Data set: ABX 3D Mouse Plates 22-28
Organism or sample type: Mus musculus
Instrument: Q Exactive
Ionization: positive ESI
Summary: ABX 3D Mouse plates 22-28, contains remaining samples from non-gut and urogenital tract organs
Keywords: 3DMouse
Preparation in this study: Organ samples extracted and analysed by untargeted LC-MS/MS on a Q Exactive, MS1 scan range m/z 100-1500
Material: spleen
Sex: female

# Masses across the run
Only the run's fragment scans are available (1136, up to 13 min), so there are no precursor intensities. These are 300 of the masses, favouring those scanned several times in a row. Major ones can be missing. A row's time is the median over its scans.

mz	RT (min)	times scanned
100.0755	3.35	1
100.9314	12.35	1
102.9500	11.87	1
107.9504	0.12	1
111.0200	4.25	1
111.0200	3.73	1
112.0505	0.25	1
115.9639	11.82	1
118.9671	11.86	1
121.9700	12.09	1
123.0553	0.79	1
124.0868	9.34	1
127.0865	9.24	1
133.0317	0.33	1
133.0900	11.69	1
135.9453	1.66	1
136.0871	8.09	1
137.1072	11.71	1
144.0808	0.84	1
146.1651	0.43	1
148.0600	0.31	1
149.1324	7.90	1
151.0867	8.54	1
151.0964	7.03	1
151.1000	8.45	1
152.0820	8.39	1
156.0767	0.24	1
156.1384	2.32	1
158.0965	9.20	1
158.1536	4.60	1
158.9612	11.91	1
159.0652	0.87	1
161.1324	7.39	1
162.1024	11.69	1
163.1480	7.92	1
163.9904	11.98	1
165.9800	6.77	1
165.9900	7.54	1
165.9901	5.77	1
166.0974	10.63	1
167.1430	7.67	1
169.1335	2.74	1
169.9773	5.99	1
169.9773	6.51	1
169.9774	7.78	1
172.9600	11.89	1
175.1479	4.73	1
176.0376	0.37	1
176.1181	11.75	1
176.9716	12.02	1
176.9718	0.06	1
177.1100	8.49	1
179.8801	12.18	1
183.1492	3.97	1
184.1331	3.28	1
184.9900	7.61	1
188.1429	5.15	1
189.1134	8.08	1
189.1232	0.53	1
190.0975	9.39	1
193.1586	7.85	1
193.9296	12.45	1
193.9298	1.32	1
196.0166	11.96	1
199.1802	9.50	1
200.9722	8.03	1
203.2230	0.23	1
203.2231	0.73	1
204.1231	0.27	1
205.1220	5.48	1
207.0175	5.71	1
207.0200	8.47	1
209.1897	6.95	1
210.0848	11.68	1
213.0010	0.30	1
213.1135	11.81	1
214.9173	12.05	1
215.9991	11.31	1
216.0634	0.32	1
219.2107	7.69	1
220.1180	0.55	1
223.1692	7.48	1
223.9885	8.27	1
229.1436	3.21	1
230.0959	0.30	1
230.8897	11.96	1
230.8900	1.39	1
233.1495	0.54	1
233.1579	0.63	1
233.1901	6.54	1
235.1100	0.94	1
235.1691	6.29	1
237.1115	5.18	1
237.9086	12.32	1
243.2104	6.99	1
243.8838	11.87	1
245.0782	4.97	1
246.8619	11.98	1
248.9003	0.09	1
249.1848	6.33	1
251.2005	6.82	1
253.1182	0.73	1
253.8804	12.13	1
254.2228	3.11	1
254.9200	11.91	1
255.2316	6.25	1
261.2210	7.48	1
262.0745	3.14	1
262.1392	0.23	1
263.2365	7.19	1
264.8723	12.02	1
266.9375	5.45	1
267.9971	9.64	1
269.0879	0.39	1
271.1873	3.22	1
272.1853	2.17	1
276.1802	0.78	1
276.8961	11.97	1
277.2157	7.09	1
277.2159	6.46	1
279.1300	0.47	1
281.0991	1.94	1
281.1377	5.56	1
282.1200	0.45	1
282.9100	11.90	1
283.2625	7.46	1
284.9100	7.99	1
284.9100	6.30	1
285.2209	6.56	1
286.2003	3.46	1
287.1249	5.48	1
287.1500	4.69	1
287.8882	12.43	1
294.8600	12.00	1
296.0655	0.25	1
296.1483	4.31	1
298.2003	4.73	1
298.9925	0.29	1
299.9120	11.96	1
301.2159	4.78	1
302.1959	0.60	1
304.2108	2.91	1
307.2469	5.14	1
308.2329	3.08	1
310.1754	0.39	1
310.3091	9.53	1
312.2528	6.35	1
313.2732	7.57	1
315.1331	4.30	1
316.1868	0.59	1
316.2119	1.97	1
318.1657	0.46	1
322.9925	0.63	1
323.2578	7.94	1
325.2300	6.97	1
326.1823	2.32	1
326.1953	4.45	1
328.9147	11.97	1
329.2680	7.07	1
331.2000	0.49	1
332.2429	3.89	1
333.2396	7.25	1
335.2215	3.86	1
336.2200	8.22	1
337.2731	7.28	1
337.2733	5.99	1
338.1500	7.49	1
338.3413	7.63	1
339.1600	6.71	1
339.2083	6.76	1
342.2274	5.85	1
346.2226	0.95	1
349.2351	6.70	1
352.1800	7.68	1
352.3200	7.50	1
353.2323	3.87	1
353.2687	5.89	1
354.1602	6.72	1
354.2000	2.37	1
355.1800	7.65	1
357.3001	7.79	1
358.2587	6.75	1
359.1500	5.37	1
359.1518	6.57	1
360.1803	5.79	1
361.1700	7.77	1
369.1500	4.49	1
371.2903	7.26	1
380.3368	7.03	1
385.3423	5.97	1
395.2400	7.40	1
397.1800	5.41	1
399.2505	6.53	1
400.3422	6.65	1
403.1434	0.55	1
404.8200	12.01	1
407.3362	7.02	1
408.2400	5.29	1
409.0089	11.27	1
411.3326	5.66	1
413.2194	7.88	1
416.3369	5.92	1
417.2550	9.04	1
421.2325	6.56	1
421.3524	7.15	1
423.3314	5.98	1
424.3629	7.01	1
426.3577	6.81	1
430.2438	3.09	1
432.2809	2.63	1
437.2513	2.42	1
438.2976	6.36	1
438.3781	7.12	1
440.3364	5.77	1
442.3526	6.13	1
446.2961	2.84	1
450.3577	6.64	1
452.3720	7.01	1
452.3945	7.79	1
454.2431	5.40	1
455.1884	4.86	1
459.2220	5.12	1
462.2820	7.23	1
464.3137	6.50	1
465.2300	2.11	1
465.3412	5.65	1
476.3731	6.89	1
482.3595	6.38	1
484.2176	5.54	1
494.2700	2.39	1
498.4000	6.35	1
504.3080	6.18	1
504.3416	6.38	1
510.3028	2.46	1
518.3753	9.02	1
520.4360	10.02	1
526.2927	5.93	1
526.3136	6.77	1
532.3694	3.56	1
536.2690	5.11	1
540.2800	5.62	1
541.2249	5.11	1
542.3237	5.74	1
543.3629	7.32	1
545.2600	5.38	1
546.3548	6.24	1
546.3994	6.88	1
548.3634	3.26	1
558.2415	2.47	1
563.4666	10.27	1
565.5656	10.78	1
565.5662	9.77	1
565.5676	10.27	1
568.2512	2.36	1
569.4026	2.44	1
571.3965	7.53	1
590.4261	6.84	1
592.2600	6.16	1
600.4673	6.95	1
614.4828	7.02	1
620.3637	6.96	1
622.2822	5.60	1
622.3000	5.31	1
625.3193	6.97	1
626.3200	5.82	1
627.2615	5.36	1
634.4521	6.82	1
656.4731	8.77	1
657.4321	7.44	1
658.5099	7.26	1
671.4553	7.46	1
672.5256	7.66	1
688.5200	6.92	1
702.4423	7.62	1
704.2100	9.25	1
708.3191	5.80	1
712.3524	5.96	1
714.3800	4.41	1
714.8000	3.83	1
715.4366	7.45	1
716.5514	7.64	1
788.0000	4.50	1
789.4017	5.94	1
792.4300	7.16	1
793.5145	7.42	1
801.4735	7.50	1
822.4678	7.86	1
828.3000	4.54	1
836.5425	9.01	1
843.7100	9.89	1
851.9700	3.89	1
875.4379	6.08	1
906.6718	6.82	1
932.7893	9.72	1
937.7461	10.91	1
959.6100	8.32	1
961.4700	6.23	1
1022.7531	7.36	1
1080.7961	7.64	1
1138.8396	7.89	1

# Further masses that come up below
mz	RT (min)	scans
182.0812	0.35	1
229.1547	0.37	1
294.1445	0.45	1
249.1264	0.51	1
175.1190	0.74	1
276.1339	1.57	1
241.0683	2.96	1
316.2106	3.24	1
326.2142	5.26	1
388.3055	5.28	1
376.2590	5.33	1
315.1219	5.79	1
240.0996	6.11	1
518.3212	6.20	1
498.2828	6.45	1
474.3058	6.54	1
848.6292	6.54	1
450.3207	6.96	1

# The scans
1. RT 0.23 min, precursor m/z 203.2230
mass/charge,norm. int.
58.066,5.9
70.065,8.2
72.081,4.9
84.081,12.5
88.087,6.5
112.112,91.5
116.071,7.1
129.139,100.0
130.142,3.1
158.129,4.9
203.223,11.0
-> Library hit: Spermine; C10H26N4; [M+H]+; NCCCNCCCCNCCCN.
Peak assignments: 203.223 precursor; 129.139 C7H17N2+ (piece *CCCCNCCCN); 84.081 C5H10N+; 72.081 C4H10N+; 70.065 C4H8N+; 58.066 C3H8N+

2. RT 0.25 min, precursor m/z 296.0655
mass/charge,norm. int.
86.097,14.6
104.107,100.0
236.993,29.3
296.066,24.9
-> Glycero-3-phosphocholine, C[N+](C)(C)CCOP(=O)([O-])OCC(O)CO; C8H20NO6P, [M+K]+. No standard was run.
Chance of each structure for C8H20NO6P [M+K]+: Glycero-3-phosphocholine, C[N+](C)(C)CCOP(=O)([O-])OCC(O)CO (0.95); other (0.05)
Peak assignments: 296.066 precursor; 236.993 C5H11KO6P+ (piece *CCOP(=O)([O-])OCC(O)CO); 104.107 C5H14NO+ choline; 86.097 C5H12N+

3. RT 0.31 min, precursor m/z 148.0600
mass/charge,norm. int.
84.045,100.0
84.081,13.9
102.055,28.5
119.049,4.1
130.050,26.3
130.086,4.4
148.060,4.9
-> [M+H]+, C5H9NO4, NC(CCC(=O)O)C(=O)O, glutamic acid [level 2].
Peak assignments: 148.060 precursor; 130.050 C5H8NO3+; 102.055 C4H8NO2+; 84.045 C4H6NO+

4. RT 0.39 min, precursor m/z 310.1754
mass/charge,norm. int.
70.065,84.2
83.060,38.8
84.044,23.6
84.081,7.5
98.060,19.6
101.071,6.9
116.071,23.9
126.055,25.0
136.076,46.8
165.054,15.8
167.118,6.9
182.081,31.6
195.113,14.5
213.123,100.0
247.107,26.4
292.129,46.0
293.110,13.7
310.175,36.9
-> Tentatively Pro-Pro-Pro, O=C(O)C1CCCN1C(=O)C1CCCN1C(=O)C1CCCN1 or a related isomer (C15H23N3O4, [M+H]+).
Peak assignments: 310.175 precursor; 247.107 C13H15N2O3+; 213.123 C10H17N2O3+; 195.113 C10H15N2O2+; 182.081 C9H12NO3+; 167.118 C9H15N2O+; 165.054 C9H9O3+; 136.076 C8H10NO+; 126.055 C6H8NO2+; 116.071 C5H10NO2+; 101.071 C4H9N2O+; 98.060 C5H8NO+; 84.081 C5H10N+; 84.044 C4H6NO+; 83.060 C4H7N2+; 70.065 C4H8N+

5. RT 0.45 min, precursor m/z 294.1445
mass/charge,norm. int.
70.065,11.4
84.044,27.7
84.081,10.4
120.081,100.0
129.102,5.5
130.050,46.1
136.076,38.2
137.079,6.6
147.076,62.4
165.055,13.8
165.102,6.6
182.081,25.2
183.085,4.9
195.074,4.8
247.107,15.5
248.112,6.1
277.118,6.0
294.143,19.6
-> Tentative: Phe-Gln (C14H19N3O4, [M+H]+), NC(=O)CCC(NC(=O)C(N)Cc1ccccc1)C(=O)O, or a close isomer.
Peak assignments: 294.143 precursor; 147.076 C5H11N2O3+; 136.076 C8H10NO+; 130.050 C5H8NO3+; 129.102 C6H13N2O+; 120.081 C8H10N+; 84.044 C4H6NO+

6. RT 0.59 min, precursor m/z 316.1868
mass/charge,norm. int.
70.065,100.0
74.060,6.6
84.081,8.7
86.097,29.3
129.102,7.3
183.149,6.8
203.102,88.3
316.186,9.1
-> Tentatively Leu-Pro-Ser, CC(C)CC(N)C(=O)N1CCCC1C(=O)NC(CO)C(=O)O or a related isomer (C14H25N3O5, [M+H]+). Class: Polypeptides.
Peak assignments: 316.186 precursor; 203.102 C8H15N2O4+; 183.149 C10H19N2O+; 129.102 C6H13N2O+; 86.097 C5H12N+; 84.081 C5H10N+; 74.060 C3H8NO+; 70.065 C4H8N+

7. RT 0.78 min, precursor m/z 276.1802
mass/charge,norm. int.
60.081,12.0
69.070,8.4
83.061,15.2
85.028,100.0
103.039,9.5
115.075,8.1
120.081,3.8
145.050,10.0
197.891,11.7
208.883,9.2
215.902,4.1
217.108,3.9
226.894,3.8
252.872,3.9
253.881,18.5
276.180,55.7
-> Fragments are those of a acylcarnitine. Mass fits CAR 6:0;O, C13H25NO5, as [M+H]+.
Peak assignments: 276.180 precursor; 145.050 C6H9O4+; 115.075 C6H11O2+; 103.039 C4H7O3+; 85.028 C4H5O2+; 69.070 C5H9+; 60.081 C3H10N+

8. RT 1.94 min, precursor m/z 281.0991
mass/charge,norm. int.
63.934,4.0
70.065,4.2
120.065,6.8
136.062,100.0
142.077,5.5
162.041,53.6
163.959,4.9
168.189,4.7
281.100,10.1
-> Tentatively 3-hydroxy-2-(7H-purin-6-ylcarbamoylamino)butanoic acid, CC(O)C(NC(=O)Nc1ncnc2nc[nH]c12)C(=O)O (C10H12N6O4, [M+H]+).
Chance of each structure for C10H12N6O4 [M+H]+: 3-hydroxy-2-(7H-purin-6-ylcarbamoylamino)butanoic acid, CC(O)C(NC(=O)Nc1ncnc2nc[nH]c12)C(=O)O (0.66); other (0.34)
Peak assignments: 281.100 precursor; 162.041 C6H4N5O+; 136.062 C5H6N5+; 120.065 C4H10NO3+; 70.065 C4H8N+

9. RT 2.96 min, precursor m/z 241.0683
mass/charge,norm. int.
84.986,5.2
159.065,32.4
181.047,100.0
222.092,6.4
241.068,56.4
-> [M+Na]+ of C9H14O6; probably triacetin, CC(=O)OCC(COC(C)=O)OC(C)=O or a near isomer.
Chance of each structure for C9H14O6 [M+Na]+: triacetin, CC(=O)OCC(COC(C)=O)OC(C)=O (0.44); dimethyl 3-acetyloxypentanedioate, COC(=O)CC(CC(=O)OC)OC(C)=O (0.06); other (0.50)
Peak assignments: 241.068 precursor; 181.047 C7H10NaO4+; 159.065 C7H11O4+

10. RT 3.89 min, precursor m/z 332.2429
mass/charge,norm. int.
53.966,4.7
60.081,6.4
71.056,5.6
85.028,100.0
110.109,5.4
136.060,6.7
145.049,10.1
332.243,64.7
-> CAR 10:0;O, C17H33NO5, [M+H]+; acylcarnitine by its class-specific fragments.
Peak assignments: 332.243 precursor; 145.049 C6H9O4+; 136.060 C4H10NO4+; 85.028 C4H5O2+; 60.081 C3H10N+

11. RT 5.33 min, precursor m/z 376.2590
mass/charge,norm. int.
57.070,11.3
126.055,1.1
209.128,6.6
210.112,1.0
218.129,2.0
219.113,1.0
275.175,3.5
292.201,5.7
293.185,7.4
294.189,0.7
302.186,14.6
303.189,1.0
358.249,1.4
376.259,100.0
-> [M+H]+ of C21H33N3O3, probably CC(C)(C)C(=O)Nc1cc(NC(=O)C(C)(C)C)cc(NC(=O)C(C)(C)C)c1. Class: Benzene and substituted derivatives.
Chance of each structure for C21H33N3O3 [M+H]+: CC(C)(C)C(=O)Nc1cc(NC(=O)C(C)(C)C)cc(NC(=O)C(C)(C)C)c1 (0.76); other (0.24)
Peak assignments: 376.259 precursor; 358.249 C21H32N3O2+; 302.186 C17H24N3O2+; 293.185 C16H25N2O3+; 292.201 C16H26N3O2+ (piece *Nc1cc(NC(=O)C(C)(C)C)cc(NC(=O)C(C)(C)C)c1); 275.175 C16H23N2O2+ (piece *c1cc(NC(=O)C(C)(C)C)cc(NC(=O)C(C)(C)C)c1); 219.113 C12H15N2O2+; 218.129 C12H16N3O+; 210.112 C11H16NO3+; 209.128 C11H17N2O2+; 126.055 C6H8NO2+; 57.070 C4H9+ (piece *C(C)(C)C)

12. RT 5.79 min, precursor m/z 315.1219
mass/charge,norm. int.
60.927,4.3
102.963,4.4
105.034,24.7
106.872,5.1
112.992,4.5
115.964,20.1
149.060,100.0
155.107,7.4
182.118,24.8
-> [M+H]+ of C18H18O5, probably Diethylene glycol dibenzoate, O=C(OCCOCCOC(=O)c1ccccc1)c1ccccc1.
Chance of each structure for C18H18O5 [M+H]+: Diethylene glycol dibenzoate, O=C(OCCOCCOC(=O)c1ccccc1)c1ccccc1 (0.80); other (0.20)
Peak assignments: 149.060 C9H9O2+ (piece *CCOC(=O)c1ccccc1); 105.034 C7H5O+ benzoyl

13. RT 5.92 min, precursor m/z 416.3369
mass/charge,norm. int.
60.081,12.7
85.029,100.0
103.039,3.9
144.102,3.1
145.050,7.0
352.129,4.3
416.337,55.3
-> [M+H]+ of CAR 16:0;O, C23H45NO5 (rule-based lipid annotation).
Peak assignments: 416.337 precursor; 145.050 C6H9O4+; 85.029 C4H5O2+; 60.081 C3H10N+

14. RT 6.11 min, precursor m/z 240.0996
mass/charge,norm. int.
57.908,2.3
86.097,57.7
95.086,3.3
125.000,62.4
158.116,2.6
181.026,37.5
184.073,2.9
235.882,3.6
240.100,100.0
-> Tentatively C[N+](C)(C)CCOP(=O)(O)OCCC=O or a related isomer (C8H19NO5P, [M]+). Class: Organic phosphoric acids and derivatives.
Peak assignments: 240.100 precursor; 184.073 C5H15NO4P+; 181.026 C5H10O5P+; 125.000 C2H6O4P+; 95.086 C7H11+; 86.097 C5H12N+

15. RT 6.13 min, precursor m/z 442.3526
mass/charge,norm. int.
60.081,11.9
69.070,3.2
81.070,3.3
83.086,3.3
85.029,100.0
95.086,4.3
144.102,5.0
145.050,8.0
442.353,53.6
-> Fragments are those of a acylcarnitine. Mass fits CAR 18:1;O, C25H47NO5, as [M+H]+.
Peak assignments: 442.353 precursor; 145.050 C6H9O4+; 144.102 C7H14NO2+; 95.086 C7H11+; 85.029 C4H5O2+; 60.081 C3H10N+

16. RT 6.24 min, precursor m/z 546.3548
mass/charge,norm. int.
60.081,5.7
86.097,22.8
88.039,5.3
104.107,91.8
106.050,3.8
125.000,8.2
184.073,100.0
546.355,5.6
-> Fragments are those of a lysophosphatidylcholine. Mass fits LPC 20:3, C28H52NO7P, as [M+H]+.
Peak assignments: 546.355 precursor; 184.073 C5H15NO4P+; 125.000 C2H6O4P+; 104.107 C5H14NO+; 88.039 C3H6NO2+; 86.097 C5H12N+; 60.081 C3H10N+

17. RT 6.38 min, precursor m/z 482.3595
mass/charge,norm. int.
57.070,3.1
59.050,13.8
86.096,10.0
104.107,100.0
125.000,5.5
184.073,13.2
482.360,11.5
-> Lipid LPC O-16:0 (C24H52NO6P, [M+H]+), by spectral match.
Peak assignments: 482.360 precursor; 184.073 C5H15NO4P+; 125.000 C2H6O4P+; 104.107 C5H14NO+; 86.096 C5H12N+; 57.070 C4H9+

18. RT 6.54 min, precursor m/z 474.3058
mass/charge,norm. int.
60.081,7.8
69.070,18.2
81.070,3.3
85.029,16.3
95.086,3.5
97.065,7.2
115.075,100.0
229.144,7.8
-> Tentatively 1,8,15,22-tetraoxacyclooctacosane-2,9,16,23-tetrone, O=C1CCCCCOC(=O)CCCCCOC(=O)CCCCCOC(=O)CCCCCO1 (C24H40O8, [M+NH4]+).
Chance of each structure for C24H40O8 [M+NH4]+: 1,8,15,22-tetraoxacyclooctacosane-2,9,16,23-tetrone, O=C1CCCCCOC(=O)CCCCCOC(=O)CCCCCOC(=O)CCCCCO1 (0.53); CC1CCCC(=O)OC(C)CCCC(=O)OC(C)CCCC(=O)OC(C)CCCC(=O)O1 (in silico) (0.04); other (0.43)
Peak assignments: 229.144 C12H21O4+; 115.075 C6H11O2+; 97.065 C6H9O+; 85.029 C4H5O2+; 69.070 C5H9+

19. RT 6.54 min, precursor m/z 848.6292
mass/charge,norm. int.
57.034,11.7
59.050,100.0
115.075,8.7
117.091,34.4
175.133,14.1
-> [M+NH4]+ of C42H86O15, probably CC(O)COC(C)COC(C)COC(C)COC(C)COC(C)COC(C)COC(C)COC(C)COC(C)COC(C)COC(C)COC(C)COC(C)CO. Class: Organooxygen compounds.
Chance of each structure for C42H86O15 [M+NH4]+: CC(O)COC(C)COC(C)COC(C)COC(C)COC(C)COC(C)COC(C)COC(C)COC(C)COC(C)COC(C)COC(C)COC(C)CO (0.79); other (0.21)
Peak assignments: 175.133 C9H19O3+; 117.091 C6H13O2+; 115.075 C6H11O2+; 59.050 C3H7O+; 57.034 C3H5O+

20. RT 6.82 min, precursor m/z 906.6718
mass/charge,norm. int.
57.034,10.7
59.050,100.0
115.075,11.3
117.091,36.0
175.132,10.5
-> [M+NH4]+ of C45H92O16, probably CC(O)COC(C)COC(C)COC(C)COC(C)COC(C)COC(C)COC(C)COC(C)COC(C)COC(C)COC(C)COC(C)COC(C)COC(C)CO. Class: Organooxygen compounds.
Chance of each structure for C45H92O16 [M+NH4]+: CC(O)COC(C)COC(C)COC(C)COC(C)COC(C)COC(C)COC(C)COC(C)COC(C)COC(C)COC(C)COC(C)COC(C)COC(C)CO (0.77); other (0.23)
Peak assignments: 175.132 C9H19O3+; 117.091 C6H13O2+; 115.075 C6H11O2+; 59.050 C3H7O+; 57.034 C3H5O+

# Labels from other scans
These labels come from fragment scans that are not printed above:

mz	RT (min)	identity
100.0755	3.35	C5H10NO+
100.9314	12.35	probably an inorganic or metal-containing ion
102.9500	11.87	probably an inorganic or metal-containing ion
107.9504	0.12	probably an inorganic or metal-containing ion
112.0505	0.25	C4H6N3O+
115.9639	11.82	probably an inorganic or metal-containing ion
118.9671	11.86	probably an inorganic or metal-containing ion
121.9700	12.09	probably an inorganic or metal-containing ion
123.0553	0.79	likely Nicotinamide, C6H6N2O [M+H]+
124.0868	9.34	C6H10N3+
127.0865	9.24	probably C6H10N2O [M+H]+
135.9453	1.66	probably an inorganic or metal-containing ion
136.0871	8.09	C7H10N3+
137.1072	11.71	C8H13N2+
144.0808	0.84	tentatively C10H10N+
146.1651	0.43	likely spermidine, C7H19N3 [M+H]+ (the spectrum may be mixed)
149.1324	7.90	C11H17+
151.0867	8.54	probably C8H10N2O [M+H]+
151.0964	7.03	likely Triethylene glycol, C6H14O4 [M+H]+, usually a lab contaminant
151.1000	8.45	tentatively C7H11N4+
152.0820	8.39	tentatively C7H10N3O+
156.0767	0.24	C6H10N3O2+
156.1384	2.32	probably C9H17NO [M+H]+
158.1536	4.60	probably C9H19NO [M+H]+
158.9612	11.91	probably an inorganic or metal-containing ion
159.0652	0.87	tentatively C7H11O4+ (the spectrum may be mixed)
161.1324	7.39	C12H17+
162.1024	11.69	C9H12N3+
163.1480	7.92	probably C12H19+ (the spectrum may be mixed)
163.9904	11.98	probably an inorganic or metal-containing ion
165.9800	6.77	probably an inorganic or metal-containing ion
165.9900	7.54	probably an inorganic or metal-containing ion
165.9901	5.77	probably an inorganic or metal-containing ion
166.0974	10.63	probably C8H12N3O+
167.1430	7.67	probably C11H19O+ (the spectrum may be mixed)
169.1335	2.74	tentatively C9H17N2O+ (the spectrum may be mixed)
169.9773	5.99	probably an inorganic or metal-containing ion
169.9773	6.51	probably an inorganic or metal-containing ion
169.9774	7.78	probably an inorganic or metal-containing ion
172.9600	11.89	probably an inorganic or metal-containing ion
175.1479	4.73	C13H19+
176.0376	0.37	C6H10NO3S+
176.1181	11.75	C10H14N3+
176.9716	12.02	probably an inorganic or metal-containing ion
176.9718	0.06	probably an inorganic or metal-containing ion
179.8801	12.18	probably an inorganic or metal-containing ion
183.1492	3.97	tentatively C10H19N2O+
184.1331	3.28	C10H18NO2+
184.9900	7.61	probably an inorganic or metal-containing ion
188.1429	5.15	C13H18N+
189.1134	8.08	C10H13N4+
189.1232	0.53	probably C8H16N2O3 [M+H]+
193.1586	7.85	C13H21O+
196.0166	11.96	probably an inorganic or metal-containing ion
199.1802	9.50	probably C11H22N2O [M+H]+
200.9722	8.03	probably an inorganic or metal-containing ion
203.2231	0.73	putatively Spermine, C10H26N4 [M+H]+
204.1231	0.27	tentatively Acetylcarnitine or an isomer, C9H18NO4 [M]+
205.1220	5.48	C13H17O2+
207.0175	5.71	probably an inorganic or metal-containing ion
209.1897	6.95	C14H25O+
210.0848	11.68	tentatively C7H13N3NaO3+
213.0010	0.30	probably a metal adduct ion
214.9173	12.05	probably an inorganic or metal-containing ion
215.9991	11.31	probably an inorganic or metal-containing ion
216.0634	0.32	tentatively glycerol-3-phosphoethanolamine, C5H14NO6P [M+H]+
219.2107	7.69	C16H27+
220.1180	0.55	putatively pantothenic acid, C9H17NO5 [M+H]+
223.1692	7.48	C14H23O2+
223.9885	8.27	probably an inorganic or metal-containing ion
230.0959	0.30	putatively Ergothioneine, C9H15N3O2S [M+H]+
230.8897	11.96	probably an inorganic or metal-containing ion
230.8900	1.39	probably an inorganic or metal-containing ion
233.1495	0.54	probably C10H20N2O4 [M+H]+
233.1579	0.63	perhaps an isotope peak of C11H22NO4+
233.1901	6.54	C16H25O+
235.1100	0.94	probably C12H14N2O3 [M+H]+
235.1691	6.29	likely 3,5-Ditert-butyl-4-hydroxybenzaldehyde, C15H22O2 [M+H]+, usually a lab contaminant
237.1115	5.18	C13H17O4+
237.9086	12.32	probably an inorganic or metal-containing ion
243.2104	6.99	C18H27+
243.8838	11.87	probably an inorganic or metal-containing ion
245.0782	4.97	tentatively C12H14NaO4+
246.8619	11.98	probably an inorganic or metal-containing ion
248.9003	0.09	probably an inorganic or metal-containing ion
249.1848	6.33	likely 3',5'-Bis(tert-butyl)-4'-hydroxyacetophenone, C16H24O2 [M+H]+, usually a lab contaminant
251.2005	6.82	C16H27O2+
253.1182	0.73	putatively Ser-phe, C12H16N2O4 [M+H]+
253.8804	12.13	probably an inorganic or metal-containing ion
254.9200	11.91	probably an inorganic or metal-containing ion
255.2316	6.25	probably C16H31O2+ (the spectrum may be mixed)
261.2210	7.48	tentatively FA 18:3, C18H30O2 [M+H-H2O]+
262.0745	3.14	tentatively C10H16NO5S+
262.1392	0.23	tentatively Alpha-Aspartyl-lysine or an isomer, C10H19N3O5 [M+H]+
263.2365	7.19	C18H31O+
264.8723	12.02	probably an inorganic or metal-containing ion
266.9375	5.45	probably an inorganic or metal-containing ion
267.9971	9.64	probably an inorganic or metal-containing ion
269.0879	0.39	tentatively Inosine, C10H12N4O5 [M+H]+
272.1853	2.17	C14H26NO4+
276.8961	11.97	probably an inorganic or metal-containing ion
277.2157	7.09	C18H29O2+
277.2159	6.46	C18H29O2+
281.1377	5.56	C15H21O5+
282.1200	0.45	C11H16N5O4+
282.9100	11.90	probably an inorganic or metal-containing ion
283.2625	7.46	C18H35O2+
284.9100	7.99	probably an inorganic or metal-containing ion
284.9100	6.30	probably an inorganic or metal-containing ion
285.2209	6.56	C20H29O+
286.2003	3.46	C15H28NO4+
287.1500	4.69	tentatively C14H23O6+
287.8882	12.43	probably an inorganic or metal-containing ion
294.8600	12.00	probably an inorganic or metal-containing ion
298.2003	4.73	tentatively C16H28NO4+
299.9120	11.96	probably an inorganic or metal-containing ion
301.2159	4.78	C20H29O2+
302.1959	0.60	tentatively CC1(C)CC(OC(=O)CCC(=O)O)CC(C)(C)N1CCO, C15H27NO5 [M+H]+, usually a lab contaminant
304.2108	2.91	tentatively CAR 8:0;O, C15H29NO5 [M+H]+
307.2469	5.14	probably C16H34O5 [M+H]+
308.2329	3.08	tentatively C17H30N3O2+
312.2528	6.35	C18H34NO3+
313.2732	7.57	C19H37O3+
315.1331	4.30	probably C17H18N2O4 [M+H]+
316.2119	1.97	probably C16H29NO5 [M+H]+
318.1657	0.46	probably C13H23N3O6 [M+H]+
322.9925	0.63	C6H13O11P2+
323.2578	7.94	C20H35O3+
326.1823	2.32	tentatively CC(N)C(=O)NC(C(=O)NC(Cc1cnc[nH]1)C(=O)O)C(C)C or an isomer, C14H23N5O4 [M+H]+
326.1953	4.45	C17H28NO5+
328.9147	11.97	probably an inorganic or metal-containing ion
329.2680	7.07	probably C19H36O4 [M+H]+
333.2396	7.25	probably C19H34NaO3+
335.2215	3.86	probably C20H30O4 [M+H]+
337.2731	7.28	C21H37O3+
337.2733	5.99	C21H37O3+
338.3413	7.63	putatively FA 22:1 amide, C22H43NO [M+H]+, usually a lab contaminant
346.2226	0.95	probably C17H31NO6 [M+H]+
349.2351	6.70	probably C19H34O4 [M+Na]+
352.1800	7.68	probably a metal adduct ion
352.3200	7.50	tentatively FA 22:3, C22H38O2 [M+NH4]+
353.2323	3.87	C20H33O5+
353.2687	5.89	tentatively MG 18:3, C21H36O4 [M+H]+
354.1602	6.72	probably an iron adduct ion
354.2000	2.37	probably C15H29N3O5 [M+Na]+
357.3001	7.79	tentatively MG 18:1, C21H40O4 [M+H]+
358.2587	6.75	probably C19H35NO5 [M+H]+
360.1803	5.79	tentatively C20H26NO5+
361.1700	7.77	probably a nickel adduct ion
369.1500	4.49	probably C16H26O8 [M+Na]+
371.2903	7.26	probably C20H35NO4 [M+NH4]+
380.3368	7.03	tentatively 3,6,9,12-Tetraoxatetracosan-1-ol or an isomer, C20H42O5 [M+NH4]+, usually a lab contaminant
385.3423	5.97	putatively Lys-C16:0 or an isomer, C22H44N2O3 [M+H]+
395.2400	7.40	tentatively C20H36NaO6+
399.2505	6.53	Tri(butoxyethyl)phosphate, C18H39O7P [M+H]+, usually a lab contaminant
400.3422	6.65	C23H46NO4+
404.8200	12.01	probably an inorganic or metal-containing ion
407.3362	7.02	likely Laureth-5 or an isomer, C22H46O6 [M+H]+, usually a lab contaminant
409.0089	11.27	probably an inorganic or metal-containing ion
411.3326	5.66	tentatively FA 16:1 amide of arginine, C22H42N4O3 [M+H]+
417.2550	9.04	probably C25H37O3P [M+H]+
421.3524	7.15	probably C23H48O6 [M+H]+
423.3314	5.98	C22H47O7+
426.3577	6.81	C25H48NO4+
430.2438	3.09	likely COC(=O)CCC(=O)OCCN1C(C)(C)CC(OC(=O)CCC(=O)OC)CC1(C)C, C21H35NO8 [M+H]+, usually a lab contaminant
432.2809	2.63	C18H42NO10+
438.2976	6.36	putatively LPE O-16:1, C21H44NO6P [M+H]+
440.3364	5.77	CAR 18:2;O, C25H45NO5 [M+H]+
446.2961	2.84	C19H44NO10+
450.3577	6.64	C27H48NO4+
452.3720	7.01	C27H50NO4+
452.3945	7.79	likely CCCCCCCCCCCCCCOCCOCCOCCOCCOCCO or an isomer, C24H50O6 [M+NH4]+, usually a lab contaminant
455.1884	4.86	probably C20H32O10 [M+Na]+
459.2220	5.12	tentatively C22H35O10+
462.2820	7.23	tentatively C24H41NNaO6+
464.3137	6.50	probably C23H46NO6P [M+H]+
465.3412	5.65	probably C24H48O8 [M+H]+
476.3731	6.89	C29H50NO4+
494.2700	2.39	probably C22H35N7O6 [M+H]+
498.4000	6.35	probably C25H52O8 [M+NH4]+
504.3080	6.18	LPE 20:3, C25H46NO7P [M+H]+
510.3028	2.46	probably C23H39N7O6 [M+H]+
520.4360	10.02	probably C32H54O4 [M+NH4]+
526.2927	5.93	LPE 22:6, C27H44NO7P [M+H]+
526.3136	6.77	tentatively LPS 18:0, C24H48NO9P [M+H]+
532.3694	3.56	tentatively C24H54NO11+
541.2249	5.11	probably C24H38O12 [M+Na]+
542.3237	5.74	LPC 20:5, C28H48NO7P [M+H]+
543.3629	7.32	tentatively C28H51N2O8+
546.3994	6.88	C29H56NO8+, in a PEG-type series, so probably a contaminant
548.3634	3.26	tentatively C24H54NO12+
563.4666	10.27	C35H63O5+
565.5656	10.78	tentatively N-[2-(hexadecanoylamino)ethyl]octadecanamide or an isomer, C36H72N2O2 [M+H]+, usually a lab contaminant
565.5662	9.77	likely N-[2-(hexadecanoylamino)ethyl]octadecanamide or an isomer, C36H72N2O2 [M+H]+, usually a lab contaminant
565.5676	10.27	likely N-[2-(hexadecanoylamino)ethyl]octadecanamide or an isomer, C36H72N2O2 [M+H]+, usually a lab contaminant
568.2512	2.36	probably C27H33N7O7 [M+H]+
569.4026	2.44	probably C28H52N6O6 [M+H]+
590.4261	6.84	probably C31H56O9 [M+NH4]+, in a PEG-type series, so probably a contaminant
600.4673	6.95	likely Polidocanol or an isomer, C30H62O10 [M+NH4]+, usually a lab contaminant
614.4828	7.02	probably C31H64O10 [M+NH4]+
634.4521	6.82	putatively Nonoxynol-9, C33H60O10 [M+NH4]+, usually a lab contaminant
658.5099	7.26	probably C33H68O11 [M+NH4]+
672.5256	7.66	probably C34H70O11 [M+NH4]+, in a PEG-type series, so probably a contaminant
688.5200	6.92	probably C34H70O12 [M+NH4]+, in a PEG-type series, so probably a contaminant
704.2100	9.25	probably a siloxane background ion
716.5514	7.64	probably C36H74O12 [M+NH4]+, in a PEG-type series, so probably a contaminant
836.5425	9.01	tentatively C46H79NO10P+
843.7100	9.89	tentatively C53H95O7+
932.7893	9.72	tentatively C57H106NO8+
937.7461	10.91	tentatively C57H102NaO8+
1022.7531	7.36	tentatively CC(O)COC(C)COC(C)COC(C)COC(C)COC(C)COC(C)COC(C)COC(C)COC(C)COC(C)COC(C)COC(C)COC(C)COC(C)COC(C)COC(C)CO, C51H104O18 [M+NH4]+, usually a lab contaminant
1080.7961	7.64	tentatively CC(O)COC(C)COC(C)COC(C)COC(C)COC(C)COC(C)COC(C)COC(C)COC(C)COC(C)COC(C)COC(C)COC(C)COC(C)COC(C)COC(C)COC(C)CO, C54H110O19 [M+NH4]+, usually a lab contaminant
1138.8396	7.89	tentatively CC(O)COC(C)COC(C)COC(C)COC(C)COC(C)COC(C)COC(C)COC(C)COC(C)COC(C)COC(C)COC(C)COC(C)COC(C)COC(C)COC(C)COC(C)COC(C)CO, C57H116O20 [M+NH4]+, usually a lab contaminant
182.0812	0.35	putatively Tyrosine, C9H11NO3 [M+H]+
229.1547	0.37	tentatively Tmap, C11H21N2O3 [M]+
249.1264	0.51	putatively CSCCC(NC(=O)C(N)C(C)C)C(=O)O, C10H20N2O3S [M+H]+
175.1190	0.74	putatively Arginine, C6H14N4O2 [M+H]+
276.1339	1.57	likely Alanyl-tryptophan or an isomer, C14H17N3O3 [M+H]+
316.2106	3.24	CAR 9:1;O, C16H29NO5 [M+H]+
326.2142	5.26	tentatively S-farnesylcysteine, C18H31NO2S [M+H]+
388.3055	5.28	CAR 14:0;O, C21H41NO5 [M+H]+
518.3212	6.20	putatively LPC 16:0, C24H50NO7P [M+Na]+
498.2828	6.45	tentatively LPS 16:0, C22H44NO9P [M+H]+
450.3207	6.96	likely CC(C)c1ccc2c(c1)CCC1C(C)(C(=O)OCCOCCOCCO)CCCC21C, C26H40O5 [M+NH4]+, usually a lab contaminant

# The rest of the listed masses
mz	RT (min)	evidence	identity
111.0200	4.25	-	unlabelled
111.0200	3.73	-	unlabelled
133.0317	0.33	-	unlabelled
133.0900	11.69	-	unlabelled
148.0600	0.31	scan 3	putatively glutamic acid, C5H9NO4 [M+H]+
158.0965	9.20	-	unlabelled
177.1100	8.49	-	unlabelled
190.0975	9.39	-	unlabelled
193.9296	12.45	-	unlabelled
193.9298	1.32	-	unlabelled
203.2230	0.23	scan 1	putatively Spermine, C10H26N4 [M+H]+
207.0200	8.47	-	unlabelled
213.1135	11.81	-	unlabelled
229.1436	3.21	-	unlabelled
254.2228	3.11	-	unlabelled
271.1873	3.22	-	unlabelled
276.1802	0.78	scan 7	CAR 6:0;O, C13H25NO5 [M+H]+
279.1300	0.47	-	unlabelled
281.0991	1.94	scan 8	tentatively 3-hydroxy-2-(7H-purin-6-ylcarbamoylamino)butanoic acid, C10H12N6O4 [M+H]+
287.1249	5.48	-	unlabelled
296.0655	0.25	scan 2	Glycero-3-phosphocholine, C8H20NO6P [M+K]+
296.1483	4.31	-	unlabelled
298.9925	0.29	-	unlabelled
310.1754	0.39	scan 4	tentatively Pro-Pro-Pro or an isomer, C15H23N3O4 [M+H]+
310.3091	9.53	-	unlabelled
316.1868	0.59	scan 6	tentatively Leu-Pro-Ser or an isomer, C14H25N3O5 [M+H]+
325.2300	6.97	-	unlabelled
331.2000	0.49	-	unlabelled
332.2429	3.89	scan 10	CAR 10:0;O, C17H33NO5 [M+H]+
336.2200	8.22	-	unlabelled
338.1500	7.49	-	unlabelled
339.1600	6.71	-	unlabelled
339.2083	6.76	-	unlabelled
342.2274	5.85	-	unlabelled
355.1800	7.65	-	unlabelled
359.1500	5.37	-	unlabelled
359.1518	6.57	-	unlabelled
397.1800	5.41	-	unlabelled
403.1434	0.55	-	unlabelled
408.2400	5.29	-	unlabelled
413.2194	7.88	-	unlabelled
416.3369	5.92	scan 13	CAR 16:0;O, C23H45NO5 [M+H]+
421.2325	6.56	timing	probably [M+Na]+ of the molecule that gives 399.2505 (Tri(butoxyethyl)phosphate), usually a lab contaminant
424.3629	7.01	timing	probably [M+NH4]+ of the molecule that gives 407.3362 (likely Laureth-5 or an isomer), usually a lab contaminant
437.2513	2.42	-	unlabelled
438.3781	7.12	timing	probably [M+NH4]+ of the molecule that gives 421.3524 (C23H48O6)
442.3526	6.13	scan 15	CAR 18:1;O, C25H47NO5 [M+H]+
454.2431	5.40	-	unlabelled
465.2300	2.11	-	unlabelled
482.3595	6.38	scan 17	putatively LPC O-16:0, C24H52NO6P [M+H]+
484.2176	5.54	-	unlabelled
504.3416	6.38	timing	probably [M+Na]+ of the molecule that gives 482.3595 (putatively LPC O-16:0)
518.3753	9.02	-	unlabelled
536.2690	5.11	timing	probably [M+NH4]+ of the molecule that gives 541.2249 (C24H38O12)
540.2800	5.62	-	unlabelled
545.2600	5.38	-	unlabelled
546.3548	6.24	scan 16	LPC 20:3, C28H52NO7P [M+H]+
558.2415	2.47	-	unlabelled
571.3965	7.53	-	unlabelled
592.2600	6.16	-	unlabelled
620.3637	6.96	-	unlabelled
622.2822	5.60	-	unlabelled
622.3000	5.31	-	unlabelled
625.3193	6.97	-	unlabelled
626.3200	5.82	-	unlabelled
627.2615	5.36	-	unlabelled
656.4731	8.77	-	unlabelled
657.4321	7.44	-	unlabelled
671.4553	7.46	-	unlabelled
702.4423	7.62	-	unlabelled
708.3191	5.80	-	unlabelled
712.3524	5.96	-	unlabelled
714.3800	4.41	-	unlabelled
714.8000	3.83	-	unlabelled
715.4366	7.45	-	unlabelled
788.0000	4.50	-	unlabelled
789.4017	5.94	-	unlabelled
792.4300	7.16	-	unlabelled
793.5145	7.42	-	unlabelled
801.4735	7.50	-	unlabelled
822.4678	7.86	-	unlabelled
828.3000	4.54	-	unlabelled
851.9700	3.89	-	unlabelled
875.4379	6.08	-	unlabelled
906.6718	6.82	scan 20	likely CC(O)COC(C)COC(C)COC(C)COC(C)COC(C)COC(C)COC(C)COC(C)COC(C)COC(C)COC(C)COC(C)COC(C)COC(C)CO, C45H92O16 [M+NH4]+, usually a lab contaminant
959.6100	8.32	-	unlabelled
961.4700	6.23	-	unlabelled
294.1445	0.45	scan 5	tentatively Phe-Gln or an isomer, C14H19N3O4 [M+H]+
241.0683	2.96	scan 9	likely triacetin or an isomer, C9H14O6 [M+Na]+
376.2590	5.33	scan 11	likely CC(C)(C)C(=O)Nc1cc(NC(=O)C(C)(C)C)cc(NC(=O)C(C)(C)C)c1, C21H33N3O3 [M+H]+, usually a lab contaminant
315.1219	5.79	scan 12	likely Diethylene glycol dibenzoate, C18H18O5 [M+H]+, usually a lab contaminant
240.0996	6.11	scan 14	tentatively C[N+](C)(C)CCOP(=O)(O)OCCC=O or an isomer, C8H19NO5P [M]+
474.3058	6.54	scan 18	tentatively 1,8,15,22-tetraoxacyclooctacosane-2,9,16,23-tetrone, C24H40O8 [M+NH4]+, usually a lab contaminant
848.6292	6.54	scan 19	likely CC(O)COC(C)COC(C)COC(C)COC(C)COC(C)COC(C)COC(C)COC(C)COC(C)COC(C)COC(C)COC(C)COC(C)CO, C42H86O15 [M+NH4]+, usually a lab contaminant

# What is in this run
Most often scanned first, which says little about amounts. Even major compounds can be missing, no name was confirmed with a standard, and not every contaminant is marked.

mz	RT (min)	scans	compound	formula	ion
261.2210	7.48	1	tentatively FA 18:3	C18H30O2	[M+H-H2O]+
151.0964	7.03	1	likely Triethylene glycol, usually a lab contaminant	C6H14O4	[M+H]+
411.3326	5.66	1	tentatively FA 16:1 amide of arginine	C22H42N4O3	[M+H]+
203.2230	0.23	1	putatively Spermine	C10H26N4	[M+H]+
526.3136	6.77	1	tentatively LPS 18:0	C24H48NO9P	[M+H]+
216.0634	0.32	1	tentatively glycerol-3-phosphoethanolamine	C5H14NO6P	[M+H]+
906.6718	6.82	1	likely CC(O)COC(C)COC(C)COC(C)COC(C)COC(C)COC(C)COC(C)COC(C)COC(C)COC(C)COC(C)COC(C)COC(C)COC(C)CO, usually a lab contaminant	C45H92O16	[M+NH4]+
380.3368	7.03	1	tentatively 3,6,9,12-Tetraoxatetracosan-1-ol or an isomer, usually a lab contaminant	C20H42O5	[M+NH4]+
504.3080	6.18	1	LPE 20:3	C25H46NO7P	[M+H]+
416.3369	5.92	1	CAR 16:0;O	C23H45NO5	[M+H]+
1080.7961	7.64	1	tentatively CC(O)COC(C)COC(C)COC(C)COC(C)COC(C)COC(C)COC(C)COC(C)COC(C)COC(C)COC(C)COC(C)COC(C)COC(C)COC(C)COC(C)COC(C)CO, usually a lab contaminant	C54H110O19	[M+NH4]+
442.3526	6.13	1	CAR 18:1;O	C25H47NO5	[M+H]+
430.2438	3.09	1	likely COC(=O)CCC(=O)OCCN1C(C)(C)CC(OC(=O)CCC(=O)OC)CC1(C)C, usually a lab contaminant	C21H35NO8	[M+H]+
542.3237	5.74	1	LPC 20:5	C28H48NO7P	[M+H]+
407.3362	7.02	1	likely Laureth-5 or an isomer, usually a lab contaminant	C22H46O6	[M+H]+
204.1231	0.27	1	tentatively Acetylcarnitine or an isomer	C9H18NO4	[M]+
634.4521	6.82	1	putatively Nonoxynol-9, usually a lab contaminant	C33H60O10	[M+NH4]+
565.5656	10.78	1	tentatively N-[2-(hexadecanoylamino)ethyl]octadecanamide or an isomer, usually a lab contaminant	C36H72N2O2	[M+H]+
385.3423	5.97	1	putatively Lys-C16:0 or an isomer	C22H44N2O3	[M+H]+
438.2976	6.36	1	putatively LPE O-16:1	C21H44NO6P	[M+H]+
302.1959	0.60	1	tentatively CC1(C)CC(OC(=O)CCC(=O)O)CC(C)(C)N1CCO, usually a lab contaminant	C15H27NO5	[M+H]+
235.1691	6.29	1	likely 3,5-Ditert-butyl-4-hydroxybenzaldehyde, usually a lab contaminant	C15H22O2	[M+H]+
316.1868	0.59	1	tentatively Leu-Pro-Ser or an isomer	C14H25N3O5	[M+H]+
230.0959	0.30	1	putatively Ergothioneine	C9H15N3O2S	[M+H]+
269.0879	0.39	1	tentatively Inosine	C10H12N4O5	[M+H]+
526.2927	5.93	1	LPE 22:6	C27H44NO7P	[M+H]+
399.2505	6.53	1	Tri(butoxyethyl)phosphate, usually a lab contaminant	C18H39O7P	[M+H]+
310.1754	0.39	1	tentatively Pro-Pro-Pro or an isomer	C15H23N3O4	[M+H]+
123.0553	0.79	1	likely Nicotinamide	C6H6N2O	[M+H]+
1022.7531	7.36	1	tentatively CC(O)COC(C)COC(C)COC(C)COC(C)COC(C)COC(C)COC(C)COC(C)COC(C)COC(C)COC(C)COC(C)COC(C)COC(C)COC(C)COC(C)CO, usually a lab contaminant	C51H104O18	[M+NH4]+
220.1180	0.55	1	putatively pantothenic acid	C9H17NO5	[M+H]+
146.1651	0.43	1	likely spermidine (the spectrum may be mixed)	C7H19N3	[M+H]+
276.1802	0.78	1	CAR 6:0;O	C13H25NO5	[M+H]+
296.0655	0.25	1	Glycero-3-phosphocholine	C8H20NO6P	[M+K]+
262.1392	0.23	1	tentatively Alpha-Aspartyl-lysine or an isomer	C10H19N3O5	[M+H]+
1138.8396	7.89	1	tentatively CC(O)COC(C)COC(C)COC(C)COC(C)COC(C)COC(C)COC(C)COC(C)COC(C)COC(C)COC(C)COC(C)COC(C)COC(C)COC(C)COC(C)COC(C)COC(C)CO, usually a lab contaminant	C57H116O20	[M+NH4]+
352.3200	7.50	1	tentatively FA 22:3	C22H38O2	[M+NH4]+
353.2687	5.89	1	tentatively MG 18:3	C21H36O4	[M+H]+
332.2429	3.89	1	CAR 10:0;O	C17H33NO5	[M+H]+
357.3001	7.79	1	tentatively MG 18:1	C21H40O4	[M+H]+
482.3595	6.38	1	putatively LPC O-16:0	C24H52NO6P	[M+H]+
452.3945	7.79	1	likely CCCCCCCCCCCCCCOCCOCCOCCOCCOCCO or an isomer, usually a lab contaminant	C24H50O6	[M+NH4]+
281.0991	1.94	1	tentatively 3-hydroxy-2-(7H-purin-6-ylcarbamoylamino)butanoic acid	C10H12N6O4	[M+H]+
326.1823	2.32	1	tentatively CC(N)C(=O)NC(C(=O)NC(Cc1cnc[nH]1)C(=O)O)C(C)C or an isomer	C14H23N5O4	[M+H]+
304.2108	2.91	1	tentatively CAR 8:0;O	C15H29NO5	[M+H]+
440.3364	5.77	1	CAR 18:2;O	C25H45NO5	[M+H]+
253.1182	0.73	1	putatively Ser-phe	C12H16N2O4	[M+H]+
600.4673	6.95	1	likely Polidocanol or an isomer, usually a lab contaminant	C30H62O10	[M+NH4]+
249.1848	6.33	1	likely 3',5'-Bis(tert-butyl)-4'-hydroxyacetophenone, usually a lab contaminant	C16H24O2	[M+H]+
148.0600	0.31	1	putatively glutamic acid	C5H9NO4	[M+H]+
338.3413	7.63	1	putatively FA 22:1 amide, usually a lab contaminant	C22H43NO	[M+H]+
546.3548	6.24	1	LPC 20:3	C28H52NO7P	[M+H]+
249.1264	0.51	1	putatively CSCCC(NC(=O)C(N)C(C)C)C(=O)O	C10H20N2O3S	[M+H]+
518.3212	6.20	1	putatively LPC 16:0	C24H50NO7P	[M+Na]+
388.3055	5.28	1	CAR 14:0;O	C21H41NO5	[M+H]+
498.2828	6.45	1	tentatively LPS 16:0	C22H44NO9P	[M+H]+
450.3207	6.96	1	likely CC(C)c1ccc2c(c1)CCC1C(C)(C(=O)OCCOCCOCCO)CCCC21C, usually a lab contaminant	C26H40O5	[M+NH4]+
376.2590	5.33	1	likely CC(C)(C)C(=O)Nc1cc(NC(=O)C(C)(C)C)cc(NC(=O)C(C)(C)C)c1, usually a lab contaminant	C21H33N3O3	[M+H]+
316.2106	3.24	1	CAR 9:1;O	C16H29NO5	[M+H]+
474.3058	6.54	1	tentatively 1,8,15,22-tetraoxacyclooctacosane-2,9,16,23-tetrone, usually a lab contaminant	C24H40O8	[M+NH4]+
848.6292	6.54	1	likely CC(O)COC(C)COC(C)COC(C)COC(C)COC(C)COC(C)COC(C)COC(C)COC(C)COC(C)COC(C)COC(C)COC(C)CO, usually a lab contaminant	C42H86O15	[M+NH4]+
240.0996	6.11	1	tentatively C[N+](C)(C)CCOP(=O)(O)OCCC=O or an isomer	C8H19NO5P	[M]+
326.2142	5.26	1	tentatively S-farnesylcysteine	C18H31NO2S	[M+H]+
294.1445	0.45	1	tentatively Phe-Gln or an isomer	C14H19N3O4	[M+H]+
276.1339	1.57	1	likely Alanyl-tryptophan or an isomer	C14H17N3O3	[M+H]+
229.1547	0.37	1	tentatively Tmap	C11H21N2O3	[M]+
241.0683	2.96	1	likely triacetin or an isomer	C9H14O6	[M+Na]+
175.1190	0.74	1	putatively Arginine	C6H14N4O2	[M+H]+
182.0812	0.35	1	putatively Tyrosine	C9H11NO3	[M+H]+
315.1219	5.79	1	likely Diethylene glycol dibenzoate, usually a lab contaminant	C18H18O5	[M+H]+